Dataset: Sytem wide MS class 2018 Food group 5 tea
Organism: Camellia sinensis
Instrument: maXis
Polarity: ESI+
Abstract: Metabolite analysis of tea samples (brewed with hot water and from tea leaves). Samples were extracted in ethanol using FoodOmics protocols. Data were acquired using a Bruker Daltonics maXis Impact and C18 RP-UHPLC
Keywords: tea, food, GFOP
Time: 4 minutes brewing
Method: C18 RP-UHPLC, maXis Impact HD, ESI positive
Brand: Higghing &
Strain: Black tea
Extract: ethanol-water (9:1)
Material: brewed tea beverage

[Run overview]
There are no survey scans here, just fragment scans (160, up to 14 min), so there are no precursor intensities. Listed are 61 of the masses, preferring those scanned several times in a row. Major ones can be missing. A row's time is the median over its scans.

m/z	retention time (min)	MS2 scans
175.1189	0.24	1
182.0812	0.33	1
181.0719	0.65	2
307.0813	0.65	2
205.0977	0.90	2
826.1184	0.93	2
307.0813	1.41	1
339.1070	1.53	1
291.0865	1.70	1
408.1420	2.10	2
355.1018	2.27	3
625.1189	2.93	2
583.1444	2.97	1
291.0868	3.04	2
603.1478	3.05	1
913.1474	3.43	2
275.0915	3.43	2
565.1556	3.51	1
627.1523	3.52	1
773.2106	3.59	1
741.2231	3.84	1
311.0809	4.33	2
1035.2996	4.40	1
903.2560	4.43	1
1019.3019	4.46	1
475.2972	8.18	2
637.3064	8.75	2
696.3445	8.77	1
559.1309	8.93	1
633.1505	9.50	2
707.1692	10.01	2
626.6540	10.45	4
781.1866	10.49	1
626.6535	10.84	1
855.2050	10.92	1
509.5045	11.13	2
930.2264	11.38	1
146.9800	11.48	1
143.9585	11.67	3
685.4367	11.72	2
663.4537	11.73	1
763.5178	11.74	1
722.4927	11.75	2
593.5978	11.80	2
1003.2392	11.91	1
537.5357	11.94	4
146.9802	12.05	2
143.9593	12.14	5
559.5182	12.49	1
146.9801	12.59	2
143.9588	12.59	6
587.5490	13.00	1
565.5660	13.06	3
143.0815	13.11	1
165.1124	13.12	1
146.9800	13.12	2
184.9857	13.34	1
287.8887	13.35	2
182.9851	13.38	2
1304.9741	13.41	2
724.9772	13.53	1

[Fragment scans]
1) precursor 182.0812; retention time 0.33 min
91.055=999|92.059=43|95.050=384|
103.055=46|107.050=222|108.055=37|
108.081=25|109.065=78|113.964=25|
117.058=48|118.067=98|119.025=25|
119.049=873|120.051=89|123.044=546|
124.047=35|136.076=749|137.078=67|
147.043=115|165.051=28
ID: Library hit: Tyrosine; C9H11NO3; [M+H]+; NC(Cc1ccc(O)cc1)C(=O)O.
Assigned peaks: 91.055 = C7H7+ benzyl/tropylium; 95.050 = C6H7O+ (*c1ccc(O)cc1); 103.055 = C8H7+; 107.050 = C7H7O+ hydroxybenzyl; 109.065 = C7H9O+ (*Cc1ccc(O)cc1); 119.049 = C8H7O+; 123.044 = C7H7O2+; 136.076 = C8H10NO+ tyrosine immonium

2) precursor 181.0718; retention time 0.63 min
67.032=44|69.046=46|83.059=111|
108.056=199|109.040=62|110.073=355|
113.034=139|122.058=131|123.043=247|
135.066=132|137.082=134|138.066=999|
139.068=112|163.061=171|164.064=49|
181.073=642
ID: Level 2: Theobromine | C7H8N4O2 | [M+H]+ | Cn1cnc2c1c(=O)[nH]c(=O)n2C No standard was run, so an isomer is possible.
Assigned peaks: 108.056 = C5H6N3+; 109.040 = C5H5N2O+; 113.034 = C4H5N2O2+; 122.058 = C5H6N4+•; 123.043 = C5H5N3O+•; 135.066 = C6H7N4+; 137.082 = C6H9N4+; 138.066 = C6H8N3O+; 163.061 = C7H7N4O+; 181.073 = precursor

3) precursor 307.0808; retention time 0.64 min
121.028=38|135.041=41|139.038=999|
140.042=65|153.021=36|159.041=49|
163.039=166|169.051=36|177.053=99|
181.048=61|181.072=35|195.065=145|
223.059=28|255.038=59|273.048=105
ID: C15H14O7, seen as [M+H]+. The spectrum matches Epigallocatechin, Oc1cc(O)c2c(c1)OC(c1cc(O)c(O)c(O)c1)C(O)C2 (MSI level 2). No standard was run, so an isomer is possible.
Assigned peaks: 139.038 = C7H7O3+; 163.039 = C9H7O3+; 169.051 = C8H9O4+; 195.065 = C10H11O4+

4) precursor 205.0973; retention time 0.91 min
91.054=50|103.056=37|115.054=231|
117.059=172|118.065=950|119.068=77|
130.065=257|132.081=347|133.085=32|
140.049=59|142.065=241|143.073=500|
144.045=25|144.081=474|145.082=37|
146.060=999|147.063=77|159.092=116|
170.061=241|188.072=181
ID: Putatively Tryptophan (C11H12N2O2, [M+H]+): NC(Cc1c[nH]c2ccccc12)C(=O)O.
Assigned peaks: 91.054 = C7H7+; 115.054 = C9H7+; 118.065 = C8H8N+ (*c1c[nH]c2ccccc12); 130.065 = C9H8N+ indolylmethyl (quinolinium); 132.081 = C9H10N+ (*Cc1c[nH]c2ccccc12); 142.065 = C10H8N+; 143.073 = C10H9N+•; 144.081 = C10H10N+; 146.060 = C9H8NO+; 159.092 = C10H11N2+ tryptophan immonium; 170.061 = C11H8NO+; 188.072 = C11H10NO2+

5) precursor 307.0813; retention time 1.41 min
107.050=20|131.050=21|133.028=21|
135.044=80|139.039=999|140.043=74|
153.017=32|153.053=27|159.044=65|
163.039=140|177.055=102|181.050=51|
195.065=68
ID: [M+H]+ of Epigallocatechin (C15H14O7); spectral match. c12c(O)cc(O)cc1OC(c1cc(O)c(O)c(O)c1)C(O)C2 A positional isomer or stereoisomer could give the same spectrum.
Assigned peaks: 133.028 = C8H5O2+; 135.044 = C8H7O2+; 139.039 = C7H7O3+; 159.044 = C10H7O2+; 163.039 = C9H7O3+; 177.055 = C10H9O3+; 181.050 = C9H9O4+ (*C1Oc2cc(O)cc(O)c2CC1O); 195.065 = C10H11O4+

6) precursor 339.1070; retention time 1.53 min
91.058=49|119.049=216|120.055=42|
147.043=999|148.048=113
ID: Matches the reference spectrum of 1,3,4-trihydroxy-5-[(E)-3-(4-hydroxyphenyl)prop-2-enoyl]oxycyclohexane-1-carboxylic acid. Formula C16H18O8, ion [M+H]+, structure O=C(C=Cc1ccc(O)cc1)OC1CC(O)(C(=O)O)CC(O)C1O. Alternative with the same formula: 4-P-Coumaroylquinic acid (O=C(C=Cc1ccc(O)cc1)OC1C(O)CC(O)(C(=O)O)CC1O).
Assigned peaks: 119.049 = C8H7O+

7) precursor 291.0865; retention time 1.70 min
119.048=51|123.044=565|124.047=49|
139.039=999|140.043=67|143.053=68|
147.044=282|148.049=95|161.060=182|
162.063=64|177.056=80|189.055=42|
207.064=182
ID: [M+H]+, C15H14O6, Oc1cc(O)c2c(c1)OC(c1ccc(O)c(O)c1)C(O)C2, epicatechin [level 2] Ambiguous: 3`,4,4`,5,7-Pentahydroxyflavan (Oc1cc(O)c2c(c1)OC(c1ccc(O)c(O)c1)CC2O) fits too.
Assigned peaks: 123.044 = C7H7O2+; 139.039 = C7H7O3+; 147.044 = C9H7O2+; 161.060 = C10H9O2+; 189.055 = C11H9O3+

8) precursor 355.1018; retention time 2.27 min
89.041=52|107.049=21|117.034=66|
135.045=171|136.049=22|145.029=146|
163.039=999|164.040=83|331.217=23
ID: Chlorogenic Acid, C16H18O9, [M+H]+, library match (level 2). SMILES O=C(C=Cc1ccc(O)c(O)c1)OC1CC(O)(C(=O)O)CC(O)C1O Alternative with the same formula: Cryptochlorogenic acid (O=C(C=Cc1ccc(O)c(O)c1)OC1C(O)CC(O)(C(=O)O)CC1O).
Assigned peaks: 107.049 = C7H7O+; 117.034 = C8H5O+; 135.045 = C8H7O2+; 145.029 = C9H5O2+; 163.039 = C9H7O3+

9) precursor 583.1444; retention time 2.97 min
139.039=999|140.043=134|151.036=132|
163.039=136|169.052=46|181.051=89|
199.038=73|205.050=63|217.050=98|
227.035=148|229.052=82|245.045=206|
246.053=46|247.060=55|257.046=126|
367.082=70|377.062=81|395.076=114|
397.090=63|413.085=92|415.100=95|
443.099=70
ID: C29H27O13+; most likely C29H26O13 as [M+H]+. No structure assigned. Estimated probability 0.86.
Assigned peaks: 139.039 = C7H7O3+; 163.039 = C9H7O3+; 199.038 = C12H7O3+; 205.050 = C11H9O4+; 217.050 = C12H9O4+; 227.035 = C13H7O4+; 245.045 = C13H9O5+; 247.060 = C13H11O5+; 367.082 = C20H15O7+; 395.076 = C21H15O8+; 443.099 = C22H19O10+

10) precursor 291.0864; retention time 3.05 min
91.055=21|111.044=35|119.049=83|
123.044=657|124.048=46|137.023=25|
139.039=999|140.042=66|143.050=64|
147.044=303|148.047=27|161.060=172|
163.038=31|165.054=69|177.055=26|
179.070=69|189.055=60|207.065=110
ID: Level 2: epicatechin | C15H14O6 | [M+H]+ | Oc1cc(O)c2c(c1)OC(c1ccc(O)c(O)c1)C(O)C2 The isomer 3`,4,4`,5,7-Pentahydroxyflavan (Oc1cc(O)c2c(c1)OC(c1ccc(O)c(O)c1)CC2O) fits about as well.
Assigned peaks: 111.044 = C6H7O2+; 119.049 = C8H7O+; 123.044 = C7H7O2+; 137.023 = C7H5O3+; 139.039 = C7H7O3+; 143.050 = C10H7O+; 147.044 = C9H7O2+; 161.060 = C10H9O2+; 163.038 = C9H7O3+; 165.054 = C9H9O3+; 177.055 = C10H9O3+; 179.070 = C10H11O3+; 189.055 = C11H9O3+; 207.065 = C11H11O4+

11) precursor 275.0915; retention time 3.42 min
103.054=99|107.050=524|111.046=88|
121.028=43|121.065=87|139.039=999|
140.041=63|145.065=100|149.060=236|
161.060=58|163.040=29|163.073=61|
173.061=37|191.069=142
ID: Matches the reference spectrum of Afzelechin. Formula C15H14O5, ion [M+H]+, structure Oc1ccc(C2Oc3cc(O)cc(O)c3CC2O)cc1. Stereochemistry is not determined.
Assigned peaks: 103.054 = C8H7+; 107.050 = C7H7O+ hydroxybenzyl; 121.065 = C8H9O+; 139.039 = C7H7O3+; 145.065 = C10H9O+; 149.060 = C9H9O2+; 161.060 = C10H9O2+; 163.040 = C9H7O3+

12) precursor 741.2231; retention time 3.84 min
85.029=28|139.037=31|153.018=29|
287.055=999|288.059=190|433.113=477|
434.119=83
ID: C33H41O19+; most likely C33H40O19 as [M+H]+. No structure assigned. Estimated probability 1.00. Likely class: Flavonoids.
Assigned peaks: 287.055 = C15H11O6+; 433.113 = C21H21O10+
Structure candidates for C33H40O19 [M+H]+, most likely first: CC1OC(Oc2cc(O)c3c(=O)c(OC4OC(C)C(O)C(O)C4OC4OC(CO)C(O)C(O)C4O)c(-c4ccc(O)cc4)oc3c2)C(O)C(O)C1O (0.13); CC1OC(Oc2cc(O)c3c(=O)c(OC4OC(C)C(OC5OC(CO)C(O)C(O)C5O)C(O)C4O)c(-c4ccc(O)cc4)oc3c2)C(O)C(O)C1O (0.13); Kaempferol-3-Glucoside-2''-Rhamnoside-7-Rhamnoside, CC1OC(Oc2cc(O)c3c(=O)c(OC4OC(CO)C(O)C(O)C4OC4OC(C)C(O)C(O)C4O)c(-c4ccc(O)cc4)oc3c2)C(O)C(O)C1O (0.08); CC1OC(Oc2c(-c3ccc(O)cc3)oc3cc(OC4OC(CO)C(O)C(O)C4OC4OC(C)C(O)C(O)C4O)cc(O)c3c2=O)C(O)C(O)C1O (0.08); none of these (0.58)

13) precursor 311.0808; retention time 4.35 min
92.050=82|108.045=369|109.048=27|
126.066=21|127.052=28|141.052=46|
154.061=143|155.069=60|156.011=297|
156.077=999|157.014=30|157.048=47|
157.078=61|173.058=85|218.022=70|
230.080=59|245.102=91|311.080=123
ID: [M+H]+ of C12H14N4O4S, probably Sulfadimethoxine, COc1cc(NS(=O)(=O)c2ccc(N)cc2)nc(OC)n1. Estimated probability 0.78.
Assigned peaks: 92.050 = C6H6N+ (*c1ccc(N)cc1); 108.045 = C6H6NO+; 154.061 = C6H8N3O2+ (*Nc1cc(OC)nc(OC)n1); 156.011 = C6H6NO2S+ (*S(=O)(=O)c1ccc(N)cc1); 156.077 = C6H10N3O2+ (*Nc1cc(OC)nc(OC)n1); 218.022 = C6H8N3O4S+ (*S(=O)(=O)Nc1cc(OC)nc(OC)n1); 311.080 = precursor
Structure candidates for C12H14N4O4S [M+H]+, most likely first: Sulfadimethoxine, COc1cc(NS(=O)(=O)c2ccc(N)cc2)nc(OC)n1 (0.78); sulphamoprine, COc1cc(OC)nc(NS(=O)(=O)c2ccc(N)cc2)n1 (0.09); Sulfadoxine, COc1ncnc(NS(=O)(=O)c2ccc(N)cc2)c1OC (0.05); none of these (0.08)

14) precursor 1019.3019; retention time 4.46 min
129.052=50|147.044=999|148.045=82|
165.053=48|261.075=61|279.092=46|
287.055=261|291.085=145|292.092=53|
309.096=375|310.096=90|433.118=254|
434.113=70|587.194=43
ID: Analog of camellikaempferoside A (CC1OC(OCC2OC(Oc3c(-c4ccc(O)cc4)oc4cc(O)cc(O)c4c3=O)C(OC(=O)C=Cc3ccc(O)cc3)C(OC3OCC(O)C(O)C3O)C2O)C(O)C(O)C1O); mass difference +146.0579, +C6H10O4. (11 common, 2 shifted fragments) Likely C47H54O25, observed as [M+H]+. The link is tentative.
Assigned peaks: 147.044 = C9H7O2+; 261.075 = C14H13O5+; 287.055 = C15H11O6+; 291.085 = C15H15O6+; 309.096 = C15H17O7+; 433.118 = C14H25O15+

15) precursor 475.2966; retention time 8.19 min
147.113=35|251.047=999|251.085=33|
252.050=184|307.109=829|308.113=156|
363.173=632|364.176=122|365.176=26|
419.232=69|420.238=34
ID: C28H44O4P+; most likely C28H43O4P as [M+H]+. No structure assigned. Estimated probability 0.90.
Assigned peaks: 251.047 = C12H12O4P+; 307.109 = C16H20O4P+; 363.173 = C20H28O4P+

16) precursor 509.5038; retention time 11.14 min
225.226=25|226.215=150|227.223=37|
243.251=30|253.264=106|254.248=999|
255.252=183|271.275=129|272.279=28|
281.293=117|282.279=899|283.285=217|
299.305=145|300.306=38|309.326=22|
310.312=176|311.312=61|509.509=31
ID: [M+H]+ of C32H64N2O2; a weak lead is N-[2-(tetradecanoylamino)ethyl]hexadecanamide, CCCCCCCCCCCCCCCC(=O)NCCNC(=O)CCCCCCCCCCCCC or something close to it. Estimated probability 0.50. Likely class: Fatty Acyls.
Assigned peaks: 253.264 = C16H33N2+; 254.248 = C16H32NO+; 271.275 = C16H35N2O+; 282.279 = C18H36NO+; 509.509 = precursor

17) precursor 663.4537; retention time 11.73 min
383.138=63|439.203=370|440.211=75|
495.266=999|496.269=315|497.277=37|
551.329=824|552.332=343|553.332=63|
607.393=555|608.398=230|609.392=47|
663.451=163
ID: Neutral formula C42H63O4P ([M+H]+); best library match Tris(2,4-di-tert-butylphenyl)phosphate, SMILES CC(C)(C)c1ccc(OP(=O)(Oc2ccc(C(C)(C)C)cc2C(C)(C)C)Oc2ccc(C(C)(C)C)cc2C(C)(C)C)c(C(C)(C)C)c1.
Assigned peaks: 439.203 = C26H32O4P+; 495.266 = C30H40O4P+; 551.329 = C34H48O4P+; 607.393 = C38H56O4P+; 663.451 = precursor

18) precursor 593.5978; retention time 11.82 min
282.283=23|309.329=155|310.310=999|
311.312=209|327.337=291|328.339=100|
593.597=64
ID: Likely CCCCCCCCCCCCCCCCCC(=O)NCCNC(=O)CCCCCCCCCCCCCCCCC or a close isomer (C38H76N2O2, [M+H]+). Estimated probability 0.75.
Assigned peaks: 310.310 = C20H40NO+; 327.337 = C20H43N2O+; 593.597 = precursor

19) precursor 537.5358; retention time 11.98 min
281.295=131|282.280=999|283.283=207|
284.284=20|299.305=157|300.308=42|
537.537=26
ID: [M+H]+ of C34H68N2O2; a weak lead is N-[2-(hexadecanoylamino)ethyl]hexadecanamide, CCCCCCCCCCCCCCCC(=O)NCCNC(=O)CCCCCCCCCCCCCCC or something close to it. Estimated probability 0.68. Likely class: Fatty Acyls.
Assigned peaks: 281.295 = C18H37N2+; 282.280 = C18H36NO+; 299.305 = C18H39N2O+; 537.537 = precursor

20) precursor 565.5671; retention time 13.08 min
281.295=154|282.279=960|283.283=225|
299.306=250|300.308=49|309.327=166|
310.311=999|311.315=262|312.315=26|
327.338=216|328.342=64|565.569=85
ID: Likely N-[2-(hexadecanoylamino)ethyl]octadecanamide, CCCCCCCCCCCCCCCCCC(=O)NCCNC(=O)CCCCCCCCCCCCCCC or a close isomer (C36H72N2O2, [M+H]+). Estimated probability 0.73.
Assigned peaks: 281.295 = C18H37N2+; 282.279 = C18H36NO+; 299.306 = C18H39N2O+; 309.327 = C20H41N2+; 310.311 = C20H40NO+; 327.338 = C20H43N2O+; 565.569 = precursor

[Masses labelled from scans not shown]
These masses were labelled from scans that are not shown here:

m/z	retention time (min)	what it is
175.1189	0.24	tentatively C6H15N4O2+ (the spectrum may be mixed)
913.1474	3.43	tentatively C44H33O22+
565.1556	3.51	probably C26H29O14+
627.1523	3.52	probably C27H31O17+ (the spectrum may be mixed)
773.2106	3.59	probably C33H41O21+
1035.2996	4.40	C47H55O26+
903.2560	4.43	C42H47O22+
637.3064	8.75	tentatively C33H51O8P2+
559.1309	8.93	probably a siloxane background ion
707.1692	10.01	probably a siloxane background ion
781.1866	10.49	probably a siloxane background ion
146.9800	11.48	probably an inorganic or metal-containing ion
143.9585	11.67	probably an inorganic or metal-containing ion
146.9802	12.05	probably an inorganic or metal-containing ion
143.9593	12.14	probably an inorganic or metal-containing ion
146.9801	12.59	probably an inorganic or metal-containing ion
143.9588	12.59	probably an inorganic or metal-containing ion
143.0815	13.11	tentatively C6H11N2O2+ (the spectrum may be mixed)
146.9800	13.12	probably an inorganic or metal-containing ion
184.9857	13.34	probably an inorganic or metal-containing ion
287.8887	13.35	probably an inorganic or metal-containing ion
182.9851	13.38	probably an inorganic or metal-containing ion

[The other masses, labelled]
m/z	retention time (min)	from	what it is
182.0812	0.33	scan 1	putatively Tyrosine, C9H11NO3 [M+H]+
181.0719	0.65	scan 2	putatively Theobromine, C7H8N4O2 [M+H]+
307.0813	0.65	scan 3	putatively Epigallocatechin, C15H14O7 [M+H]+
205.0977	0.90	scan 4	putatively Tryptophan, C11H12N2O2 [M+H]+
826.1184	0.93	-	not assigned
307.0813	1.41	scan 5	putatively Epigallocatechin, C15H14O7 [M+H]+
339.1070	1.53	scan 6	putatively 1,3,4-trihydroxy-5-[(E)-3-(4-hydroxyphenyl)prop-2-enoyl]oxycyclohexane-1-carboxylic acid or an isomer, C16H18O8 [M+H]+
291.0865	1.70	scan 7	putatively epicatechin or an isomer, C15H14O6 [M+H]+
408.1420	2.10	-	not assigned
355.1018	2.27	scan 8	putatively Chlorogenic Acid or an isomer, C16H18O9 [M+H]+
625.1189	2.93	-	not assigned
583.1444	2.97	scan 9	probably C29H26O13 [M+H]+
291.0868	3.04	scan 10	putatively epicatechin or an isomer, C15H14O6 [M+H]+
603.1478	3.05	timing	probably [2M+Na]+ of the molecule that gives 291.0868 (putatively epicatechin or an isomer)
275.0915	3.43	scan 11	putatively Afzelechin, C15H14O5 [M+H]+
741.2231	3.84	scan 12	probably C33H40O19 [M+H]+
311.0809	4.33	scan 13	likely Sulfadimethoxine, C12H14N4O4S [M+H]+, often an added standard
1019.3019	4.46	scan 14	probably C47H54O25 [M+H]+
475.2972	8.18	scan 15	probably C28H43O4P [M+H]+
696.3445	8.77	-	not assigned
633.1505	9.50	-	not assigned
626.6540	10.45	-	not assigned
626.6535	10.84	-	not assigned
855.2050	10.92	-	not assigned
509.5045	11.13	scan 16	tentatively N-[2-(tetradecanoylamino)ethyl]hexadecanamide or an isomer, C32H64N2O2 [M+H]+, usually a lab contaminant
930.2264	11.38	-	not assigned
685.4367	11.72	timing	probably [M+Na]+ of the molecule that gives 663.4537 (putatively Tris(2,4-di-tert-butylphenyl)phosphate), usually a lab contaminant
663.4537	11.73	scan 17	putatively Tris(2,4-di-tert-butylphenyl)phosphate, C42H63O4P [M+H]+, usually a lab contaminant
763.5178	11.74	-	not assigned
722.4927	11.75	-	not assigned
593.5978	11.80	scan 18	likely CCCCCCCCCCCCCCCCCC(=O)NCCNC(=O)CCCCCCCCCCCCCCCCC or an isomer, C38H76N2O2 [M+H]+, usually a lab contaminant
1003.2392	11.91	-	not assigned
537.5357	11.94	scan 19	tentatively N-[2-(hexadecanoylamino)ethyl]hexadecanamide or an isomer, C34H68N2O2 [M+H]+, usually a lab contaminant
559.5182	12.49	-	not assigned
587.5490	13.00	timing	probably [M+Na]+ of the molecule that gives 565.5660 (likely N-[2-(hexadecanoylamino)ethyl]octadecanamide or an isomer), usually a lab contaminant
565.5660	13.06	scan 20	likely N-[2-(hexadecanoylamino)ethyl]octadecanamide or an isomer, C36H72N2O2 [M+H]+, usually a lab contaminant
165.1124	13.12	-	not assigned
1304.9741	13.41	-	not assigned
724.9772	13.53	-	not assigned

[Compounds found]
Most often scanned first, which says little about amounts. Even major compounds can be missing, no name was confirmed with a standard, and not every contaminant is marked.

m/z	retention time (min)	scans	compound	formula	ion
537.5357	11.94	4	tentatively N-[2-(hexadecanoylamino)ethyl]hexadecanamide or an isomer, usually a lab contaminant	C34H68N2O2	[M+H]+
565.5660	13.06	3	likely N-[2-(hexadecanoylamino)ethyl]octadecanamide or an isomer, usually a lab contaminant	C36H72N2O2	[M+H]+
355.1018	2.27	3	putatively Chlorogenic Acid or an isomer	C16H18O9	[M+H]+
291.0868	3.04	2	putatively epicatechin or an isomer	C15H14O6	[M+H]+
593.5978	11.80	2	likely CCCCCCCCCCCCCCCCCC(=O)NCCNC(=O)CCCCCCCCCCCCCCCCC or an isomer, usually a lab contaminant	C38H76N2O2	[M+H]+
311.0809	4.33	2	likely Sulfadimethoxine, often an added standard	C12H14N4O4S	[M+H]+
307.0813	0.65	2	putatively Epigallocatechin	C15H14O7	[M+H]+
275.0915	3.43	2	putatively Afzelechin	C15H14O5	[M+H]+
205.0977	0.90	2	putatively Tryptophan	C11H12N2O2	[M+H]+
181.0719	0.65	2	putatively Theobromine	C7H8N4O2	[M+H]+
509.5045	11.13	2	tentatively N-[2-(tetradecanoylamino)ethyl]hexadecanamide or an isomer, usually a lab contaminant	C32H64N2O2	[M+H]+
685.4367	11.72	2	putatively Tris(2,4-di-tert-butylphenyl)phosphate, usually a lab contaminant	C42H63O4P	probably [M+Na]+
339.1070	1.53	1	putatively 1,3,4-trihydroxy-5-[(E)-3-(4-hydroxyphenyl)prop-2-enoyl]oxycyclohexane-1-carboxylic acid or an isomer	C16H18O8	[M+H]+
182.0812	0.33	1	putatively Tyrosine	C9H11NO3	[M+H]+